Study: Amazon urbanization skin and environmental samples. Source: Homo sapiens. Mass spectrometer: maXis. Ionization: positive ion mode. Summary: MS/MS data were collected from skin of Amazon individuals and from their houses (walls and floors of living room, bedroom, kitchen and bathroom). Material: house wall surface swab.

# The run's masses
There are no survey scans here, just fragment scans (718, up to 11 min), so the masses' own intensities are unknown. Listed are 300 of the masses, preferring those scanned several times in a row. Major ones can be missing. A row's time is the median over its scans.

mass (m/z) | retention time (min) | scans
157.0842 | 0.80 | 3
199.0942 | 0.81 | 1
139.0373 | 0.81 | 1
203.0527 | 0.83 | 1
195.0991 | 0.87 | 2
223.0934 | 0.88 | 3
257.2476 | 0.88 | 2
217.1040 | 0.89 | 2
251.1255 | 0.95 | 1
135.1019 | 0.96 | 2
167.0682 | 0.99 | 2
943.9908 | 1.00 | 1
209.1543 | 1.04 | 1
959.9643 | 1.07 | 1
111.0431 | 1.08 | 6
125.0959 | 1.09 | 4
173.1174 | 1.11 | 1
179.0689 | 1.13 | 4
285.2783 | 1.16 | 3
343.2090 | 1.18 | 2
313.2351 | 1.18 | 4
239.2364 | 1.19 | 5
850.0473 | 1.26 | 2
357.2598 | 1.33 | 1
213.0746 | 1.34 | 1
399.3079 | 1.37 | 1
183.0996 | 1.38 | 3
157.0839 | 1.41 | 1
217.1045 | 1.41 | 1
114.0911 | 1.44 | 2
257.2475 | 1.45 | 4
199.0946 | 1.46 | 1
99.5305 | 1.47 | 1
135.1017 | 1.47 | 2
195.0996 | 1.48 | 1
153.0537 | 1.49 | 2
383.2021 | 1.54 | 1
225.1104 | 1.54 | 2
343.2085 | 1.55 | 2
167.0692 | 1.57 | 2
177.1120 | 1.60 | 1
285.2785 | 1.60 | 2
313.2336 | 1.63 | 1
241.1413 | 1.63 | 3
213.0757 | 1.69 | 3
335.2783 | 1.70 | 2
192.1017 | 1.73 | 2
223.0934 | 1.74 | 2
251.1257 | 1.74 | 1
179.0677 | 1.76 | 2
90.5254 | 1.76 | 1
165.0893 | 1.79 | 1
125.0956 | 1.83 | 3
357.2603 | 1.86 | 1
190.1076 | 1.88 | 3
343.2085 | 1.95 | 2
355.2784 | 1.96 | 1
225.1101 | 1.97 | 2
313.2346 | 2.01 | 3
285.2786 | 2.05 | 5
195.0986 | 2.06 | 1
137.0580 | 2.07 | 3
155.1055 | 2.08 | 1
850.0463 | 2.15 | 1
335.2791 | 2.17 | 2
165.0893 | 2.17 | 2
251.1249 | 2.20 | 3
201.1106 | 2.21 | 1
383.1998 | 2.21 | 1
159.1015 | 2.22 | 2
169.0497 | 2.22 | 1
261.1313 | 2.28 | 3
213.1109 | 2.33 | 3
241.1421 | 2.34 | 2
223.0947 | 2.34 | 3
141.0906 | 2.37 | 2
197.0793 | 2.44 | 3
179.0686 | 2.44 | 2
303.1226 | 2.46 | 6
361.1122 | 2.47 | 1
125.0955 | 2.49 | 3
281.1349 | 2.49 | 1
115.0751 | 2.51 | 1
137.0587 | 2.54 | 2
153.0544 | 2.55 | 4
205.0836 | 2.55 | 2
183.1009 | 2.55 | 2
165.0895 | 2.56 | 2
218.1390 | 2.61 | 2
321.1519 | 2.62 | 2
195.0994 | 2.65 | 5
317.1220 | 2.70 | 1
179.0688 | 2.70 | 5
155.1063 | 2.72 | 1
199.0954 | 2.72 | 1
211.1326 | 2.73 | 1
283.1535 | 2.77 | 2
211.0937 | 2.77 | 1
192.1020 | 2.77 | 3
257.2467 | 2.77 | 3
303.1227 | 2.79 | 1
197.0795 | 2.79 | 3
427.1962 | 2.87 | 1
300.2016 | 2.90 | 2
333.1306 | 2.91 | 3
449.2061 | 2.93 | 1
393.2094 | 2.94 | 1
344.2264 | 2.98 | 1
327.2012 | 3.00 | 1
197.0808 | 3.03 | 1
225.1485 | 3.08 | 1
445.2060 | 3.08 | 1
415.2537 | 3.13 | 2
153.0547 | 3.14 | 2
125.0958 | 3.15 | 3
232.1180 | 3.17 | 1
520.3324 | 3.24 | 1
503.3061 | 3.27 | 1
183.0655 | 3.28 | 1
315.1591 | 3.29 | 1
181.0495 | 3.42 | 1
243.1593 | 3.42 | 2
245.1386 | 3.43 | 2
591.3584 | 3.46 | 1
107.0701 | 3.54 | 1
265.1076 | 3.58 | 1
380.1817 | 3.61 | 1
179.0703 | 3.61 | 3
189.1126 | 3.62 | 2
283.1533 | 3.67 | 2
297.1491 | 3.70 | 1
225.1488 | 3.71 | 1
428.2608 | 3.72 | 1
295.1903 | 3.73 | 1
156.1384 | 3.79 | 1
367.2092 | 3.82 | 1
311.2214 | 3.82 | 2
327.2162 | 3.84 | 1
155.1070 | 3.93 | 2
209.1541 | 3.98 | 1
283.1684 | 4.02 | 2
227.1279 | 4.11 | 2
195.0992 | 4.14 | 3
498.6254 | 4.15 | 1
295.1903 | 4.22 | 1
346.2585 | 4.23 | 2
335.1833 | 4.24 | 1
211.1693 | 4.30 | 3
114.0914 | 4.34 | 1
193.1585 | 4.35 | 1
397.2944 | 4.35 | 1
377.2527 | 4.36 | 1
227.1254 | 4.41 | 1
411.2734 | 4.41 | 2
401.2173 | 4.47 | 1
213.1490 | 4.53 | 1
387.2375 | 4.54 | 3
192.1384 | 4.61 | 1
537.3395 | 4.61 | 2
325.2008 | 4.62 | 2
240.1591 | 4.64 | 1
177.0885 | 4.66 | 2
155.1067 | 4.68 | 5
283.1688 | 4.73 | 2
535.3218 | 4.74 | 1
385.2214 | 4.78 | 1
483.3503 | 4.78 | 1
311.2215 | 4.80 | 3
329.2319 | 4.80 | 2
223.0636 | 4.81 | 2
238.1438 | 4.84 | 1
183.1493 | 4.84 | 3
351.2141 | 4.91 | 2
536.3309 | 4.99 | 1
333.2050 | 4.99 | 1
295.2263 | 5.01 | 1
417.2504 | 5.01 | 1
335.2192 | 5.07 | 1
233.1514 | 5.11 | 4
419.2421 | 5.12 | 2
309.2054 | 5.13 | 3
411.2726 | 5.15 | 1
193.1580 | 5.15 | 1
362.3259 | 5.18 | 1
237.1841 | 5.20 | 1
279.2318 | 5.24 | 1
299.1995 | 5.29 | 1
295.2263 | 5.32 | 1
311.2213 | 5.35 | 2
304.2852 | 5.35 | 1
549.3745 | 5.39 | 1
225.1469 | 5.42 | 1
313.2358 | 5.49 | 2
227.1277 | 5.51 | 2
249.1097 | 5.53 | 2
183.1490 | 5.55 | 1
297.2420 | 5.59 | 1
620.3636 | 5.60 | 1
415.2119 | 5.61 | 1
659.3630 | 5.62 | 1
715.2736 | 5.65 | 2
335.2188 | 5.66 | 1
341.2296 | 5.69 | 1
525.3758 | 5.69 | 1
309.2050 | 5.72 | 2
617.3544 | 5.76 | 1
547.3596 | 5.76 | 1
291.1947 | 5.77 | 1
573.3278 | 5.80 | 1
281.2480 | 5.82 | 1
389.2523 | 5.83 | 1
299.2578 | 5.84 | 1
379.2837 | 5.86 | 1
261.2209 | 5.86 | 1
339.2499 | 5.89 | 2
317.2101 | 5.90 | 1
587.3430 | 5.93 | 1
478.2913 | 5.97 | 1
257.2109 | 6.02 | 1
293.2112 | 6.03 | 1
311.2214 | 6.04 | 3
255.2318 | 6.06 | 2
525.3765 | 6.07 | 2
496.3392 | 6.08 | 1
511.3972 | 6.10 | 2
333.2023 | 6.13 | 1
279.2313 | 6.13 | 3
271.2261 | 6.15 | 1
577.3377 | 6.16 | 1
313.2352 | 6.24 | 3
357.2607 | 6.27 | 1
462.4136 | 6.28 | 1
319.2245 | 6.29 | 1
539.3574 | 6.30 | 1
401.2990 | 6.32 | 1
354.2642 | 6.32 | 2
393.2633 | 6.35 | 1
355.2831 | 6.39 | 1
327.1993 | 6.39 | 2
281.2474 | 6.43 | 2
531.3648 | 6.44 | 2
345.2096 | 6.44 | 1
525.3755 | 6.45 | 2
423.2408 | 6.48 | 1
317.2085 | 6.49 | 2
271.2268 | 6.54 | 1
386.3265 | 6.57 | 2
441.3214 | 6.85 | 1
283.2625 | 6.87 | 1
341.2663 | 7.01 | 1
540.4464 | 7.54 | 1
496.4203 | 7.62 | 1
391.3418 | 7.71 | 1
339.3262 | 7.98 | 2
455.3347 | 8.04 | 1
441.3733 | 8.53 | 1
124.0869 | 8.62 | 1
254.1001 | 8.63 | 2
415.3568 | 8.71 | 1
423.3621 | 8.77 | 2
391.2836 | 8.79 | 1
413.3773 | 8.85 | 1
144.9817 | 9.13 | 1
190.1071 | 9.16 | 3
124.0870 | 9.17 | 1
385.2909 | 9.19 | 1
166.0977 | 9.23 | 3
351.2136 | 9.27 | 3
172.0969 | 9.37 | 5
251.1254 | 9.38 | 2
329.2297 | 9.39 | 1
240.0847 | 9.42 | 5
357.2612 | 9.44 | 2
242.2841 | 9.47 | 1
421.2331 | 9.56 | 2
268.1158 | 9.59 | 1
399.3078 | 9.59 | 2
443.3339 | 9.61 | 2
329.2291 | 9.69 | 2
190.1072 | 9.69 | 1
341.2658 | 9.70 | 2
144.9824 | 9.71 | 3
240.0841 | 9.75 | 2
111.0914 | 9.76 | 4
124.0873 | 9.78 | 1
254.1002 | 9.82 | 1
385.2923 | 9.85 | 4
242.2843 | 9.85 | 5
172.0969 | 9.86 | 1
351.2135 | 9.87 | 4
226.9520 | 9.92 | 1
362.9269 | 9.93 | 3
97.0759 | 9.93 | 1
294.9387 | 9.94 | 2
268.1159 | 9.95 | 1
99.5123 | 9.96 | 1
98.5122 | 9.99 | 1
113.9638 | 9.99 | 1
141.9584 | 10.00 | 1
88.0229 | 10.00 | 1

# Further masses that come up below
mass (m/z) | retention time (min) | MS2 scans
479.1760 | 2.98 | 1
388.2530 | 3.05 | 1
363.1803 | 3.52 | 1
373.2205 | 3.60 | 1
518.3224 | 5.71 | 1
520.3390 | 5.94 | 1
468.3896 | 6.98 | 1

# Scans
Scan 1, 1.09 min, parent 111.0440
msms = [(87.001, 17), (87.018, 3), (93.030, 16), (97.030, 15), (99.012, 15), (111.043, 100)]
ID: Likely formula C6H6O2 ([M+H]+, ion C6H7O2+).

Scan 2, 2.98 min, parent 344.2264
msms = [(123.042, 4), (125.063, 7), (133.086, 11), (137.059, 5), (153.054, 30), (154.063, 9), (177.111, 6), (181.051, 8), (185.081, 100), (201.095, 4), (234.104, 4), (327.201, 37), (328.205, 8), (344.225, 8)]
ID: Likely heptaethylene glycol, OCCOCCOCCOCCOCCOCCOCCO (C14H30O8, [M+NH4]+). Likely class: Organooxygen compounds.
Fragment ions:
  133.086 C6H13O3+
  137.059 C8H9O2+
  153.054 C8H9O3+
  185.081 C9H13O4+
  327.201 C14H31O8+ (NH3 lost)
  344.225 C14H34NO8+ (precursor)
Structure candidates for C14H30O8 [M+NH4]+, most likely first:
  heptaethylene glycol, OCCOCCOCCOCCOCCOCCOCCO (0.85)
  not listed (0.15)

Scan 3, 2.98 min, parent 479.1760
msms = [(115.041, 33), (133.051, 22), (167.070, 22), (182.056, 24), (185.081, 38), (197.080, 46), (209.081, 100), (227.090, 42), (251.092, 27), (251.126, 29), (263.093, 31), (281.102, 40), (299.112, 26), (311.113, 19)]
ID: Likely Kelampayoside A, COc1cc(OC2OC(COC3OCC(O)(CO)C3O)C(O)C(O)C2O)cc(OC)c1OC or a close isomer (C20H30O13, [M+H]+).
Fragment ions:
  133.051 C5H9O4+
  167.070 C9H11O3+
  185.081 C9H13O4+
  197.080 C10H13O4+
  209.081 C11H13O4+
  227.090 C11H15O5+
  251.092 C13H15O5+
  263.093 C14H15O5+
  281.102 C14H17O6+
  299.112 C14H19O7+
  311.113 C15H19O7+
Structure candidates for C20H30O13 [M+H]+, most likely first:
  Kelampayoside A, COc1cc(OC2OC(COC3OCC(O)(CO)C3O)C(O)C(O)C2O)cc(OC)c1OC (0.23)
  COc1cc(OC2OC(COC3OCC(O)C(O)C3O)C(O)C(O)C2O)cc(OC)c1OC (0.03)
  not listed (0.74)

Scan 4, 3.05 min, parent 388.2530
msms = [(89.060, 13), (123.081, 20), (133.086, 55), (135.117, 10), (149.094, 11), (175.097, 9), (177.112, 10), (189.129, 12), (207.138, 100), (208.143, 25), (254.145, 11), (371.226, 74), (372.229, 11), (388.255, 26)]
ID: Likely Octaethylene glycol, OCCOCCOCCOCCOCCOCCOCCOCCO (C16H34O9, [M+NH4]+). Likely class: Organooxygen compounds.
Fragment ions:
  89.060 C4H9O2+
  123.081 C8H11O+
  133.086 C6H13O3+
  135.117 C10H15+
  175.097 C8H15O4+
  177.112 C8H17O4+
  207.138 C13H19O2+
  371.226 C16H35O9+ (NH3 lost)
  388.255 C16H38NO9+ (precursor)
Structure candidates for C16H34O9 [M+NH4]+, most likely first:
  Octaethylene glycol, OCCOCCOCCOCCOCCOCCOCCOCCO (0.80)
  not listed (0.20)

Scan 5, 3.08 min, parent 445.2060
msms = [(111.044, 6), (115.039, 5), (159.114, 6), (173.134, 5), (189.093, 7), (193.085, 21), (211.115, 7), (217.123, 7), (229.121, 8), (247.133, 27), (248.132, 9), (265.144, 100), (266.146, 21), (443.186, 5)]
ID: Tentatively dihydrophaseic acid 4-O-glucoside, CC(C=CC1(O)C2(C)COC1(C)CC(OC1OC(CO)C(O)C(O)C1O)C2)=CC(=O)O or a related isomer (C21H32O10, [M+H]+). Likely class: Prenol lipids.
Fragment ions:
  111.044 C6H7O2+
  115.039 C5H7O3+
  193.085 C11H13O3+
  217.123 C14H17O2+
  229.121 C15H17O2+
  247.133 C15H19O3+
  265.144 C15H21O4+

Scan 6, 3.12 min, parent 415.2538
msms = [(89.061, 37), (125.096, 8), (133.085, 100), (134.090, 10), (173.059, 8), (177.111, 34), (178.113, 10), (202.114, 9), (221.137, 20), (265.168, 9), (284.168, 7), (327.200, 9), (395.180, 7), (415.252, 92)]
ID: Likely Nonaethylene glycol, OCCOCCOCCOCCOCCOCCOCCOCCOCCO (C18H38O10, [M+H]+). Likely class: Organooxygen compounds.
Fragment ions:
  89.061 C4H9O2+
  125.096 C8H13O+
  133.085 C6H13O3+
  173.059 C11H9O2+
  221.137 C10H21O5+
  327.200 C14H31O8+ (C4H8O2 lost)
  415.252 C18H39O10+ (precursor)
Structure candidates for C18H38O10 [M+H]+, most likely first:
  Nonaethylene glycol, OCCOCCOCCOCCOCCOCCOCCOCCOCCO (0.83)
  OCCOCCOCCOCCOCCOCC(O)CCC(CO)(CO)CO (0.04)
  OCCOCCOCCOCC(COCCO)COCCOCCOCCO (0.04)
  not listed (0.09)

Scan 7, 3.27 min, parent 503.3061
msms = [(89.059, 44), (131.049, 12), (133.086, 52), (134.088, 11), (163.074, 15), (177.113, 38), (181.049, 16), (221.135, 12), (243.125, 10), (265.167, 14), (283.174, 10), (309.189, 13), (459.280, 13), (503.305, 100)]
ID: Likely undecaethylene glycol, OCCOCCOCCOCCOCCOCCOCCOCCOCCOCCOCCO (C22H46O12, [M+H]+). Likely class: Organooxygen compounds.
Fragment ions:
  89.059 C4H9O2+
  131.049 C9H7O+
  133.086 C6H13O3+
  163.074 C10H11O2+
  177.113 C8H17O4+
  181.049 C9H9O4+
  283.174 C12H27O7+
  309.189 C14H29O7+
  459.280 C20H43O11+ (C2H4O lost)
  503.305 C22H47O12+ (precursor)
Structure candidates for C22H46O12 [M+H]+, most likely first:
  undecaethylene glycol, OCCOCCOCCOCCOCCOCCOCCOCCOCCOCCOCCO (0.75)
  not listed (0.25)

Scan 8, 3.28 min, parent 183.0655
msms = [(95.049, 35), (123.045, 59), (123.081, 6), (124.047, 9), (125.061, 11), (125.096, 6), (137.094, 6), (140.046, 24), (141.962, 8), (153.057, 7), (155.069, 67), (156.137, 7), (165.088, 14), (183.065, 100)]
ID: [M+H]+ of C9H10O4; best candidate, uncertain: Syringaldehyde, COc1cc(C=O)cc(OC)c1O.
Fragment ions:
  95.049 C6H7O+ (C3H4O3 lost)
  123.045 C7H7O2+ (C2H4O2 lost)
  125.061 C7H9O2+ (C2H2O2 lost)
  140.046 C7H8O3+•
  155.069 C8H11O3+ (CO lost)
  183.065 C9H11O4+ (precursor)
Structure candidates for C9H10O4 [M+H]+, most likely first:
  Syringaldehyde, COc1cc(C=O)cc(OC)c1O (0.67)
  not listed (0.33)

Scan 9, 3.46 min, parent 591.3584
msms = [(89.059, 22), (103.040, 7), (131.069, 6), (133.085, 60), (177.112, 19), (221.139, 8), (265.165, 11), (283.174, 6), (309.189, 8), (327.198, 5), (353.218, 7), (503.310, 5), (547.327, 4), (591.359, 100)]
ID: Likely HO-PEG13-OH, OCCOCCOCCOCCOCCOCCOCCOCCOCCOCCOCCOCCOCCO (C26H54O14, [M+H]+). Likely class: Organooxygen compounds.
Fragment ions:
  89.059 C4H9O2+
  103.040 C4H7O3+
  133.085 C6H13O3+
  177.112 C8H17O4+
  221.139 C10H21O5+
  265.165 C12H25O6+
  283.174 C12H27O7+
  309.189 C14H29O7+
  353.218 C16H33O8+
  591.359 C26H55O14+ (precursor)
Structure candidates for C26H54O14 [M+H]+, most likely first:
  HO-PEG13-OH, OCCOCCOCCOCCOCCOCCOCCOCCOCCOCCOCCOCCOCCO (0.88)
  not listed (0.12)

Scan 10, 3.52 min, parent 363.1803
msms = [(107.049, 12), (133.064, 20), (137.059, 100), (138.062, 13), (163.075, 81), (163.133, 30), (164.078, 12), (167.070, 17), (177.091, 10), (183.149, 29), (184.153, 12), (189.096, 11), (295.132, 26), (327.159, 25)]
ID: Likely Secoisolariciresinol, COc1cc(CC(CO)C(CO)Cc2ccc(O)c(OC)c2)ccc1O (C20H26O6, [M+H]+).
Fragment ions:
  107.049 C7H7O+ hydroxybenzyl
  133.064 C9H9O+
  137.059 C8H9O2+
  163.075 C10H11O2+
  163.133 C8H19O3+
  167.070 C9H11O3+
  177.091 C11H13O2+
  295.132 C19H19O3+
  327.159 C20H23O4+ (2 H2O lost)
Structure candidates for C20H26O6 [M+H]+, most likely first:
  Secoisolariciresinol, COc1cc(CC(CO)C(CO)Cc2ccc(O)c(OC)c2)ccc1O (0.77)
  COc1cc(CCC(O)CC(O)CCc2ccc(O)c(O)c2)ccc1O (0.05)
  Tetrahydrodehydrodiconiferyl alcohol, COc1cc(CC(CO)c2cc(CCCO)cc(OC)c2O)ccc1O (0.05)
  not listed (0.13)

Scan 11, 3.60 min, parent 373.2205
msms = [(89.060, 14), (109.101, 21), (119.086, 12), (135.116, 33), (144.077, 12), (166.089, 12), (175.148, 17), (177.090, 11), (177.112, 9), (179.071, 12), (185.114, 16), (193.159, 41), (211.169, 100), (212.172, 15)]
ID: Tentatively CC1=C(CCC(C)OC2OC(CO)C(O)C(O)C2O)C(C)(C)CC(=O)C1 or a related isomer (C19H32O7, [M+H]+). A better scan would help confirm this.
Fragment ions:
  89.060 C4H9O2+
  109.101 C8H13+
  119.086 C9H11+
  135.116 C10H15+
  175.148 C13H19+
  177.090 C11H13O2+
  177.112 C8H17O4+
  179.071 C10H11O3+
  193.159 C13H21O+
  211.169 C13H23O2+
Structure candidates for C19H32O7 [M+H]+, most likely first:
  CC1=C(CCC(C)OC2OC(CO)C(O)C(O)C2O)C(C)(C)CC(=O)C1 (0.45)
  not listed (0.55)

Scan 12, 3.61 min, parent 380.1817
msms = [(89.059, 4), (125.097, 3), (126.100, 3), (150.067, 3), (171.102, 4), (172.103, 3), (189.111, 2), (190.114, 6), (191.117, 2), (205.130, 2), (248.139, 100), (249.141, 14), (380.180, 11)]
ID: [M+H]+ of C18H25N3O6; best candidate, uncertain: CCCCCC(=O)Cc1cnc2ccn(C3OC(CO)C(O)C3O)c(=O)n12.
Fragment ions:
  171.102 C9H15O3+
  248.139 C13H18N3O2+
  380.180 C18H26N3O6+ (precursor)
Structure candidates for C18H25N3O6 [M+H]+, most likely first:
  CCCCCC(=O)Cc1cnc2ccn(C3OC(CO)C(O)C3O)c(=O)n12 (0.59)
  not listed (0.41)

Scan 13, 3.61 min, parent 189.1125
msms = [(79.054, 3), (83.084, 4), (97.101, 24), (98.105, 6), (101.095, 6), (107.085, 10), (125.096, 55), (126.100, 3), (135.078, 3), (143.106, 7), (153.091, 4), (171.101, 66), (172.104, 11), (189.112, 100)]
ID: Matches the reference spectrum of Azelaic acid. Formula C9H16O4, ion [M+H]+, structure O=C(O)CCCCCCCC(=O)O. In shorthand, FA 9:1;O2. Class: Fatty Acyls.
Fragment ions:
  97.101 C7H13+ (C2H4O4 lost)
  101.095 C6H13O+ (C3H4O3 lost)
  107.085 C8H11+
  125.096 C8H13O+ (CH2O2 + H2O lost)
  143.106 C8H15O2+ (CH2O2 lost)
  153.091 C9H13O2+ (2 H2O lost)
  171.101 C9H15O3+ (H2O lost)
  189.112 C9H17O4+ (precursor)

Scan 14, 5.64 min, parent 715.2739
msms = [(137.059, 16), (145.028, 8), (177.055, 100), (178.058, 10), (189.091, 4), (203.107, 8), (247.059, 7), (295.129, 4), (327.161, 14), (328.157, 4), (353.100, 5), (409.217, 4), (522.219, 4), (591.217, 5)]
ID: Likely COc1cc(C=CC(=O)OCC(Cc2ccc(O)c(OC)c2)C(COC(=O)C=Cc2ccc(O)c(OC)c2)Cc2ccc(O)c(OC)c2)ccc1O (C40H42O12, [M+H]+). Likely class: Dibenzylbutane lignans.
Fragment ions:
  137.059 C8H9O2+
  145.028 C9H5O2+
  177.055 C10H9O3+ feruloyl acylium
  189.091 C12H13O2+
  203.107 C13H15O2+
  247.059 C13H11O5+
  327.161 C20H23O4+
  353.100 C20H17O6+
Structure candidates for C40H42O12 [M+H]+, most likely first:
  COc1cc(C=CC(=O)OCC(Cc2ccc(O)c(OC)c2)C(COC(=O)C=Cc2ccc(O)c(OC)c2)Cc2ccc(O)c(OC)c2)ccc1O (0.70)
  COc1ccc(C=CC(=O)OCC(Cc2ccc(O)c(OC)c2)C(COC(=O)C=Cc2ccc(O)c(OC)c2)Cc2ccc(O)c(OC)c2)cc1O (0.04)
  not listed (0.26)

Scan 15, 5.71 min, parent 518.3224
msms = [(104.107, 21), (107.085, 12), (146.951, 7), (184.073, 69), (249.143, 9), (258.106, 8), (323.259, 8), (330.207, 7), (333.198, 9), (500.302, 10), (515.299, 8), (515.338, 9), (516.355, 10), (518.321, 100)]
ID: lysophosphatidylcholine; LPC 18:3; C26H48NO7P; [M+H]+.
Fragment ions:
  104.107 C5H14NO+
  107.085 C8H11+
  184.073 C5H15NO4P+
  323.259 C20H35O3+
  518.321 C26H49NO7P+ (precursor)

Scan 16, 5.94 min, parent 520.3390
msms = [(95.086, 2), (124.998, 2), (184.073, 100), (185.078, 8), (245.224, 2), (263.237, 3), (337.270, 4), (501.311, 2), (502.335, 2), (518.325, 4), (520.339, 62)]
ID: Probably LPC 18:2, C26H50NO7P, as [M+H]+.
Fragment ions:
  184.073 C5H15NO4P+
  520.339 C26H51NO7P+ (precursor)

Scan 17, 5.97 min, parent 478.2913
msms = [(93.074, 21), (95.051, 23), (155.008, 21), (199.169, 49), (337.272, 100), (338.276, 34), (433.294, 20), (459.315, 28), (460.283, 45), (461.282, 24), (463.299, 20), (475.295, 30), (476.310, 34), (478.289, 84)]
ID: LPE 18:2, C23H44NO7P, [M+H]+; lysophosphatidylethanolamine by its class-specific fragments.
Fragment ions:
  199.169 C12H23O2+
  337.272 C21H37O3+
  460.283 C23H43NO6P+ (H2O lost)
  478.289 C23H45NO7P+ (precursor)

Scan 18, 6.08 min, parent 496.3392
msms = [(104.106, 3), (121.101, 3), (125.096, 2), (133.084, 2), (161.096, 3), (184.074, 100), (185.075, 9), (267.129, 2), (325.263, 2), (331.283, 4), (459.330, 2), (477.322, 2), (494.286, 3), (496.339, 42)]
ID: Fragments are those of a lysophosphatidylcholine. Mass fits LPC 16:0, C24H50NO7P, as [M+H]+.
Fragment ions:
  184.074 C5H15NO4P+
  496.339 C24H51NO7P+ (precursor)

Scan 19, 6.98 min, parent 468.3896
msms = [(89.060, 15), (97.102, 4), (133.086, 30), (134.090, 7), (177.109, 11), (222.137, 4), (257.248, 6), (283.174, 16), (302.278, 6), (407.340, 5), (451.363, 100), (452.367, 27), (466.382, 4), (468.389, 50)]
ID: Tentatively Hexaethylene glycol monododecyl ether, CCCCCCCCCCCCOCCOCCOCCOCCOCCOCCO or a related isomer (C24H50O7, [M+NH4]+). Likely class: Organooxygen compounds.
Fragment ions:
  257.248 C16H33O2+
  283.174 C12H27O7+
  407.340 C22H47O6+ (C2H7NO lost)
  451.363 C24H51O7+ (NH3 lost)
  468.389 C24H54NO7+ (precursor)

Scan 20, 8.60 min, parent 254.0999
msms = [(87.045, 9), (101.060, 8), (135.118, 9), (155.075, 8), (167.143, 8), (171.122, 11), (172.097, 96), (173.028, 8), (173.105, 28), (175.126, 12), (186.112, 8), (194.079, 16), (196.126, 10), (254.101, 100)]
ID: [M+Na]+ of C10H17NO5; best candidate, uncertain: 2-[acetyl(2-acetyloxyethyl)amino]ethyl acetate, CC(=O)OCCN(CCOC(C)=O)C(C)=O. A better scan would help confirm this.
Fragment ions:
  101.060 C5H9O2+
  172.097 C8H14NO3+ (C2H3NaO2 lost)
  186.112 C9H16NO3+ (CHNaO2 lost)
  194.079 C8H13NNaO3+ (C2H4O2 lost)
  254.101 C10H17NNaO5+ (precursor)
Structure candidates for C10H17NO5 [M+Na]+, most likely first:
  2-[acetyl(2-acetyloxyethyl)amino]ethyl acetate, CC(=O)OCCN(CCOC(C)=O)C(C)=O (0.59)
  not listed (0.41)

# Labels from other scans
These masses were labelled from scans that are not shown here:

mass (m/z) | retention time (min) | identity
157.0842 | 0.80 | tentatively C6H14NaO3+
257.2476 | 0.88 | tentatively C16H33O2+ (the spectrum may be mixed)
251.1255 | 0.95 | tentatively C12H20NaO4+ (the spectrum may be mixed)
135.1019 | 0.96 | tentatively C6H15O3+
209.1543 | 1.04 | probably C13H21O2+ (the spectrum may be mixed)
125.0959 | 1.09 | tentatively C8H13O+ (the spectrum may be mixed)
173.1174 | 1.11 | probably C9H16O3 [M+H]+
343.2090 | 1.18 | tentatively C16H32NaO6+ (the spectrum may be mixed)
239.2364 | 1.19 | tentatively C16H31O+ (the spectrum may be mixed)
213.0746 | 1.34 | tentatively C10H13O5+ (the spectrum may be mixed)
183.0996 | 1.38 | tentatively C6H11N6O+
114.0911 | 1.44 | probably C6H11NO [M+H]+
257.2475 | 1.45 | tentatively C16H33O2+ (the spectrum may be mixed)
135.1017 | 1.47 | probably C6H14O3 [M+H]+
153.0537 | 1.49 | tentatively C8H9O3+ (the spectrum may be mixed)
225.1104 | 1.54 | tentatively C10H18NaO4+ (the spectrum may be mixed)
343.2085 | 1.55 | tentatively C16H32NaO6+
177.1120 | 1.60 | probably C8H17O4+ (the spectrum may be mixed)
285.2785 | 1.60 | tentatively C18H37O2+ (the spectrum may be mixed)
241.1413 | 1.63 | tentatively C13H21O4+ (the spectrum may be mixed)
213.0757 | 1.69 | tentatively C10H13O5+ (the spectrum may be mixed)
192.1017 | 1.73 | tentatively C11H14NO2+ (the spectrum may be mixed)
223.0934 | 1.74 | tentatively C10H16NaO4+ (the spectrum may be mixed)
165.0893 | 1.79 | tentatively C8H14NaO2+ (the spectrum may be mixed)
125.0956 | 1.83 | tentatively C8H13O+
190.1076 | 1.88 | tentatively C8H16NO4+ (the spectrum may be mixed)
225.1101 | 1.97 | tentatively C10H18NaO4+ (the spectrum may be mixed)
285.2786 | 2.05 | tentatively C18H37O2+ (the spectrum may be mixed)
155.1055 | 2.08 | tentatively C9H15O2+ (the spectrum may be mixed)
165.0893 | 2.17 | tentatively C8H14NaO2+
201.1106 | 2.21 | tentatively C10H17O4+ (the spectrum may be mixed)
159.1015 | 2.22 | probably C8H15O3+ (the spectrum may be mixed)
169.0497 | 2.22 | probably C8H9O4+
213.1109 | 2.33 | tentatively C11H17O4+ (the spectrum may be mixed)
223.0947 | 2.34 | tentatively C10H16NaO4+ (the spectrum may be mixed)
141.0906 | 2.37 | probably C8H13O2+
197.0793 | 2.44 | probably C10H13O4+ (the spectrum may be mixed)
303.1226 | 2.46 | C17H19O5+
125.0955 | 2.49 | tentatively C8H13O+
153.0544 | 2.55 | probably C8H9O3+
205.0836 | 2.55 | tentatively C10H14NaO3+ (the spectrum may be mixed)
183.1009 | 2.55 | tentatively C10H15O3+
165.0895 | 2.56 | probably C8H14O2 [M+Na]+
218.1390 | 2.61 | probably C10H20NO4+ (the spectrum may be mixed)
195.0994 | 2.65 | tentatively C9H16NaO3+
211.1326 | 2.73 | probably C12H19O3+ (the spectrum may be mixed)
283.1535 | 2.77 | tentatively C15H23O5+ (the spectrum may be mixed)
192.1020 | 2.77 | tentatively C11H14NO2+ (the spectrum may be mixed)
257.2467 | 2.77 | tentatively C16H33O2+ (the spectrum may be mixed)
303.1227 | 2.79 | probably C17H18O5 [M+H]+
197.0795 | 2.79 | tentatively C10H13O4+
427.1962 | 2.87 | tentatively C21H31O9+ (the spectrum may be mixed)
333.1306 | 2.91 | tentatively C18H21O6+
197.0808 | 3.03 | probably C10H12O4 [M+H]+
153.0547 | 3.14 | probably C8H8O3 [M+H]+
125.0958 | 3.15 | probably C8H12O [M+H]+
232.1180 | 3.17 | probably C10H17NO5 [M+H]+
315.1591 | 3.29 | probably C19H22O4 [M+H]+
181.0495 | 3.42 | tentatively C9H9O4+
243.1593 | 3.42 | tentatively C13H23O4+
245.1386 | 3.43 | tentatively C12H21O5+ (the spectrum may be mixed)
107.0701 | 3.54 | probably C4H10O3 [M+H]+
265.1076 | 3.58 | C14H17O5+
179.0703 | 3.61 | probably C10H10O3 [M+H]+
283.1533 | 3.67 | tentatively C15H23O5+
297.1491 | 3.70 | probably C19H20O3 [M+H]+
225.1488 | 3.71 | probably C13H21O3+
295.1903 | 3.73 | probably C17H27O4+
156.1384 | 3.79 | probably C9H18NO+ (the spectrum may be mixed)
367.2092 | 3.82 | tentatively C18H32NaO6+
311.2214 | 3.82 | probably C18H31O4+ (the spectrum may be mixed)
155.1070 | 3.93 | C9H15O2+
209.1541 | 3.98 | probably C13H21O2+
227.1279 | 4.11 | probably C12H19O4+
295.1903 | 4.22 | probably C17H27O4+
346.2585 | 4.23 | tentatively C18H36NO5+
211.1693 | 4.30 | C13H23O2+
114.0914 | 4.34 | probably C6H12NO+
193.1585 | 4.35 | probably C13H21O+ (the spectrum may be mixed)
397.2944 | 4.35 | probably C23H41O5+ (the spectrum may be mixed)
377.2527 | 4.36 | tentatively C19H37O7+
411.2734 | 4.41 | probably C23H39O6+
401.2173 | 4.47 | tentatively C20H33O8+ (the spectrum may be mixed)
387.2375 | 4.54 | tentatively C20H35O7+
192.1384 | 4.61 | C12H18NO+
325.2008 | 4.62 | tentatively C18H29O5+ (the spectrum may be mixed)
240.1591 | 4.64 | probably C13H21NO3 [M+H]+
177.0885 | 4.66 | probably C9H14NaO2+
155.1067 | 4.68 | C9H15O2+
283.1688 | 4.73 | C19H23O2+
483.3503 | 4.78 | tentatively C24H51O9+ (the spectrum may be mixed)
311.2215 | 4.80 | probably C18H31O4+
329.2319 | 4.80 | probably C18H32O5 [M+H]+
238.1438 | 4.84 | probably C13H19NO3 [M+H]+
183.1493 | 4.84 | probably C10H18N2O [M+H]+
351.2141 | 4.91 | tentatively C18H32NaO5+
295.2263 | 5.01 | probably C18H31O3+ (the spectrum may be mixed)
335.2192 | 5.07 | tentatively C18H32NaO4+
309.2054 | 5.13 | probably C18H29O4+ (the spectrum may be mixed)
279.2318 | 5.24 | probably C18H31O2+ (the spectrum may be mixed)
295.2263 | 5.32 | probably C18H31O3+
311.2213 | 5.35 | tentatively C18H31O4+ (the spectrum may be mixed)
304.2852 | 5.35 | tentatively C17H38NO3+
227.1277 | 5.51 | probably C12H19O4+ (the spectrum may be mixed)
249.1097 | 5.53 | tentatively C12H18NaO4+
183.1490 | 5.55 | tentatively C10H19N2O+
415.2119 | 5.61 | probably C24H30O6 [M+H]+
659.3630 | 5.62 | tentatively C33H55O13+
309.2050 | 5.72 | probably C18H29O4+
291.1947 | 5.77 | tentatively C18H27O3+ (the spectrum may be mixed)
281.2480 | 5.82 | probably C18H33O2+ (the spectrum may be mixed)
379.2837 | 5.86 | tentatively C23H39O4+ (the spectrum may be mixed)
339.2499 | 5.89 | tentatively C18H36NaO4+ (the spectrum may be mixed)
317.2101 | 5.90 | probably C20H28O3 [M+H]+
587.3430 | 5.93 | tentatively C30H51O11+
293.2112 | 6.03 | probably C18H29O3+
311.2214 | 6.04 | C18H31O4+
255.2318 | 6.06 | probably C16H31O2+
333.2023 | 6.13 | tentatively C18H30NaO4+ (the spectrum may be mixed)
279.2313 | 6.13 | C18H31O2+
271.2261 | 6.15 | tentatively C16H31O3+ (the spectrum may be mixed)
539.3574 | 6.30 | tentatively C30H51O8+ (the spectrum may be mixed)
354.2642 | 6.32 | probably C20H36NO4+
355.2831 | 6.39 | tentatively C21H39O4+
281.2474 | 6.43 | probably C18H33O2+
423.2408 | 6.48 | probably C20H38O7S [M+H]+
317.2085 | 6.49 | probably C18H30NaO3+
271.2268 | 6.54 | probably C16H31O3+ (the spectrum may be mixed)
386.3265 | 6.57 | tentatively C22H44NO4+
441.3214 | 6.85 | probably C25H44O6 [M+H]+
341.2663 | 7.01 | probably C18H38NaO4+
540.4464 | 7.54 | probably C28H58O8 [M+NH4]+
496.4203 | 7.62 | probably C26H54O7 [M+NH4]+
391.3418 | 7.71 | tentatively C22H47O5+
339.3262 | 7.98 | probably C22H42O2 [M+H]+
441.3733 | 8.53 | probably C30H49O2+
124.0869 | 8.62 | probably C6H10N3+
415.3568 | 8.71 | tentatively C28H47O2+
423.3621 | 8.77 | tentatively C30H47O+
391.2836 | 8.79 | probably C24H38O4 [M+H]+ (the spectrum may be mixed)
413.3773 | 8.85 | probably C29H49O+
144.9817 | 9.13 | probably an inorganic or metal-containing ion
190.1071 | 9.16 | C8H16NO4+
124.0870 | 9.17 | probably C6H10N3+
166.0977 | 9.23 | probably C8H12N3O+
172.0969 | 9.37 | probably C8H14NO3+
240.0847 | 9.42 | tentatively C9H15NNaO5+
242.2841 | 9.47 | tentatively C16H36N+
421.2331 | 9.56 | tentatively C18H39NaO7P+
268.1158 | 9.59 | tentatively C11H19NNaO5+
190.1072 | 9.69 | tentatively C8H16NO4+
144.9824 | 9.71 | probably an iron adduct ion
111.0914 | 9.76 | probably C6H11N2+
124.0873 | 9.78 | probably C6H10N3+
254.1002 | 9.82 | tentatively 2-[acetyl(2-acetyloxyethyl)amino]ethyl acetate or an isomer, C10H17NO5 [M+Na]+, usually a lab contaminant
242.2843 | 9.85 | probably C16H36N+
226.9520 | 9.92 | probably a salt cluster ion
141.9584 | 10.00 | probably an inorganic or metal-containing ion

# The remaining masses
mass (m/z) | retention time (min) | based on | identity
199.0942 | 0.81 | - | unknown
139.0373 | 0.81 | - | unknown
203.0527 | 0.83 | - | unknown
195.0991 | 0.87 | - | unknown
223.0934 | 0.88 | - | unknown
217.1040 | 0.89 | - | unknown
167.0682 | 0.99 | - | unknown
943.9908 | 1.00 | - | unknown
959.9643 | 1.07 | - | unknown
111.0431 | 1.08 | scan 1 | probably C6H6O2 [M+H]+
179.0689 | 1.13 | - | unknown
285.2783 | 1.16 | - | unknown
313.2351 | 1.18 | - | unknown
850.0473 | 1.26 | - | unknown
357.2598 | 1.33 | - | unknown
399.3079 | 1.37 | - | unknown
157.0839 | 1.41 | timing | probably [M+Na]+ of the molecule that gives 135.1017 (C6H14O3)
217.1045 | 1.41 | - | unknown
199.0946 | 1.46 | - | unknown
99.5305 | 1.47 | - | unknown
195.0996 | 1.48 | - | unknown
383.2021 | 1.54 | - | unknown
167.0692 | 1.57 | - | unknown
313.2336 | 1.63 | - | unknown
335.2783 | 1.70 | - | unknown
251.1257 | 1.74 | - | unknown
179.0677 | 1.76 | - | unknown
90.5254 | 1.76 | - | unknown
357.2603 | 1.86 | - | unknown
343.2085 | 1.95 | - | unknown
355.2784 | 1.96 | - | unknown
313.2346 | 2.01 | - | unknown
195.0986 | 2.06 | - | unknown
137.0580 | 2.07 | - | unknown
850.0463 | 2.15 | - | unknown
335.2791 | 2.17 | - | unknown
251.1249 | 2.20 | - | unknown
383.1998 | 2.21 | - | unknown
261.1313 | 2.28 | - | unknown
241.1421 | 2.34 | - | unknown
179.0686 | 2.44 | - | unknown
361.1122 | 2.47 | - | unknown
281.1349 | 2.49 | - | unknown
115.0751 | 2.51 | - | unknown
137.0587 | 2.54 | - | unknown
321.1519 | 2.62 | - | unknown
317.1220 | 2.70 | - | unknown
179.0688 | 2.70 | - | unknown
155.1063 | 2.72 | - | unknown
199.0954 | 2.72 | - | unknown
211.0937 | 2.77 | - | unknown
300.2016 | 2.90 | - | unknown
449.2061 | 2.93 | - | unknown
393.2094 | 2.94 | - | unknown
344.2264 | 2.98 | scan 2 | likely heptaethylene glycol, C14H30O8 [M+NH4]+, usually a lab contaminant
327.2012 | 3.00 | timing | probably [M+H]+ of the molecule that gives 344.2264 (likely heptaethylene glycol), usually a lab contaminant
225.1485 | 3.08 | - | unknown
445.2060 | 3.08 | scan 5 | tentatively dihydrophaseic acid 4-O-glucoside or an isomer, C21H32O10 [M+H]+
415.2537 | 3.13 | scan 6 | likely Nonaethylene glycol, C18H38O10 [M+H]+, usually a lab contaminant
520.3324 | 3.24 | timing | probably [M+NH4]+ of the molecule that gives 503.3061 (likely undecaethylene glycol), usually a lab contaminant
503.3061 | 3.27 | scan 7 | likely undecaethylene glycol, C22H46O12 [M+H]+, usually a lab contaminant
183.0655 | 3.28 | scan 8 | tentatively Syringaldehyde, C9H10O4 [M+H]+
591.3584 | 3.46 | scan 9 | likely HO-PEG13-OH, C26H54O14 [M+H]+, usually a lab contaminant
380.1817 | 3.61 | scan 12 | tentatively CCCCCC(=O)Cc1cnc2ccn(C3OC(CO)C(O)C3O)c(=O)n12, C18H25N3O6 [M+H]+
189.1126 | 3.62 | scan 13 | putatively Azelaic acid, C9H16O4 [M+H]+
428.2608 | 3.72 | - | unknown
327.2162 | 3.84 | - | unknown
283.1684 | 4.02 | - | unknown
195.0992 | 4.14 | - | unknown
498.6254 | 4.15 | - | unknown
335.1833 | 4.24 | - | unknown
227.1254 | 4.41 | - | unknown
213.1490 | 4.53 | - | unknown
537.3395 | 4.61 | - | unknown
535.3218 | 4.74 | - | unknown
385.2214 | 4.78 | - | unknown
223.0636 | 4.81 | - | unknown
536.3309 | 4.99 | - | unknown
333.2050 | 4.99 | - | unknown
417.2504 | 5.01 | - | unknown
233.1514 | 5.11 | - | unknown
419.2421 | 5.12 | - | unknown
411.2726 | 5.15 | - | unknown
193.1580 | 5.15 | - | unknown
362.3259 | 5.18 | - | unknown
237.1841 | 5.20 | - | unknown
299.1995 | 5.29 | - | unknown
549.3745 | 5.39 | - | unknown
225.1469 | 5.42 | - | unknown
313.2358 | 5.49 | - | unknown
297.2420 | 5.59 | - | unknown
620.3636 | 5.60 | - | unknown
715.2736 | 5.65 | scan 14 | likely COc1cc(C=CC(=O)OCC(Cc2ccc(O)c(OC)c2)C(COC(=O)C=Cc2ccc(O)c(OC)c2)Cc2ccc(O)c(OC)c2)ccc1O, C40H42O12 [M+H]+
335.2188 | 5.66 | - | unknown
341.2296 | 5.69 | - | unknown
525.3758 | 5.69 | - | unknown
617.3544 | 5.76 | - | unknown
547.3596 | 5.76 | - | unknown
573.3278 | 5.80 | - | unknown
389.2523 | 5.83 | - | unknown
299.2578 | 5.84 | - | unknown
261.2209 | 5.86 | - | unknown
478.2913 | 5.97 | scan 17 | LPE 18:2, C23H44NO7P [M+H]+
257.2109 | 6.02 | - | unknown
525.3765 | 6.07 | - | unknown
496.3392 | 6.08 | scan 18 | LPC 16:0, C24H50NO7P [M+H]+
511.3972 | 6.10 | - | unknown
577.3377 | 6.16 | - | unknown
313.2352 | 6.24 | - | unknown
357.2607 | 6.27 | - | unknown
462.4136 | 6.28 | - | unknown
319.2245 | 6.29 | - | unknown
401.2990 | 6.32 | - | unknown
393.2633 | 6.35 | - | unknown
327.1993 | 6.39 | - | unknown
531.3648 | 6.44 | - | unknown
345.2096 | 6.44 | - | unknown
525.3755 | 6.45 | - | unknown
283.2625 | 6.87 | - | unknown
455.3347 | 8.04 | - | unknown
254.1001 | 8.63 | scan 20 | tentatively 2-[acetyl(2-acetyloxyethyl)amino]ethyl acetate, C10H17NO5 [M+Na]+, usually a lab contaminant
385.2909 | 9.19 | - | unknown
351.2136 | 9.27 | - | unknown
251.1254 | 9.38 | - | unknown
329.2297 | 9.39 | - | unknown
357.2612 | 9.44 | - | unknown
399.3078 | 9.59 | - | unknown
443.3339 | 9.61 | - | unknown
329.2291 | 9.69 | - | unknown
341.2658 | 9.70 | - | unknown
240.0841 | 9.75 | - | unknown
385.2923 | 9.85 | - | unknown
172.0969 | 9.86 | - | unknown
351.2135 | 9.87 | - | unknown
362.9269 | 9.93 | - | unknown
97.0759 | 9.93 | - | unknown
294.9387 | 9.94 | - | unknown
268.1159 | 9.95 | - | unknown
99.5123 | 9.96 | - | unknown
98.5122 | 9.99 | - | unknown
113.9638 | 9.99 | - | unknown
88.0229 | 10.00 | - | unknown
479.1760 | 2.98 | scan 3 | likely Kelampayoside A or an isomer, C20H30O13 [M+H]+
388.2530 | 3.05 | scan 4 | likely Octaethylene glycol, C16H34O9 [M+NH4]+, usually a lab contaminant
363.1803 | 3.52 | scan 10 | likely Secoisolariciresinol, C20H26O6 [M+H]+
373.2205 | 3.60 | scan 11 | tentatively CC1=C(CCC(C)OC2OC(CO)C(O)C(O)C2O)C(C)(C)CC(=O)C1 or an isomer, C19H32O7 [M+H]+
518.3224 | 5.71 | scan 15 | LPC 18:3, C26H48NO7P [M+H]+
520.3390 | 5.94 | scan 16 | likely LPC 18:2, C26H50NO7P [M+H]+
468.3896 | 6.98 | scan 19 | tentatively Hexaethylene glycol monododecyl ether or an isomer, C24H50O7 [M+NH4]+, usually a lab contaminant

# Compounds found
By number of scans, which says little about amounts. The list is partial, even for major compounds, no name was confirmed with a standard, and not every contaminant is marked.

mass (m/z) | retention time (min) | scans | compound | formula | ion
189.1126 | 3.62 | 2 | putatively Azelaic acid | C9H16O4 | [M+H]+
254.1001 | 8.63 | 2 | tentatively 2-[acetyl(2-acetyloxyethyl)amino]ethyl acetate, usually a lab contaminant | C10H17NO5 | [M+Na]+
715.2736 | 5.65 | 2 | likely COc1cc(C=CC(=O)OCC(Cc2ccc(O)c(OC)c2)C(COC(=O)C=Cc2ccc(O)c(OC)c2)Cc2ccc(O)c(OC)c2)ccc1O | C40H42O12 | [M+H]+
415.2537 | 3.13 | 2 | likely Nonaethylene glycol, usually a lab contaminant | C18H38O10 | [M+H]+
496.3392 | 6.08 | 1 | LPC 16:0 | C24H50NO7P | [M+H]+
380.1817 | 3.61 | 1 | tentatively CCCCCC(=O)Cc1cnc2ccn(C3OC(CO)C(O)C3O)c(=O)n12 | C18H25N3O6 | [M+H]+
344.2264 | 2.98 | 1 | likely heptaethylene glycol, usually a lab contaminant | C14H30O8 | [M+NH4]+
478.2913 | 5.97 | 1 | LPE 18:2 | C23H44NO7P | [M+H]+
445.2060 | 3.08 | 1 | tentatively dihydrophaseic acid 4-O-glucoside or an isomer | C21H32O10 | [M+H]+
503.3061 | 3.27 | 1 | likely undecaethylene glycol, usually a lab contaminant | C22H46O12 | [M+H]+
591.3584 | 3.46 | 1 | likely HO-PEG13-OH, usually a lab contaminant | C26H54O14 | [M+H]+
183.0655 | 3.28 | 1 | tentatively Syringaldehyde | C9H10O4 | [M+H]+
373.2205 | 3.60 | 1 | tentatively CC1=C(CCC(C)OC2OC(CO)C(O)C(O)C2O)C(C)(C)CC(=O)C1 or an isomer | C19H32O7 | [M+H]+
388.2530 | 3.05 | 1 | likely Octaethylene glycol, usually a lab contaminant | C16H34O9 | [M+NH4]+
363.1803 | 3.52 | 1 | likely Secoisolariciresinol | C20H26O6 | [M+H]+
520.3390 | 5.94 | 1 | likely LPC 18:2 | C26H50NO7P | [M+H]+
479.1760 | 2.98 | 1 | likely Kelampayoside A or an isomer | C20H30O13 | [M+H]+
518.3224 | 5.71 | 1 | LPC 18:3 | C26H48NO7P | [M+H]+
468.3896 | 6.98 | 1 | tentatively Hexaethylene glycol monododecyl ether or an isomer, usually a lab contaminant | C24H50O7 | [M+NH4]+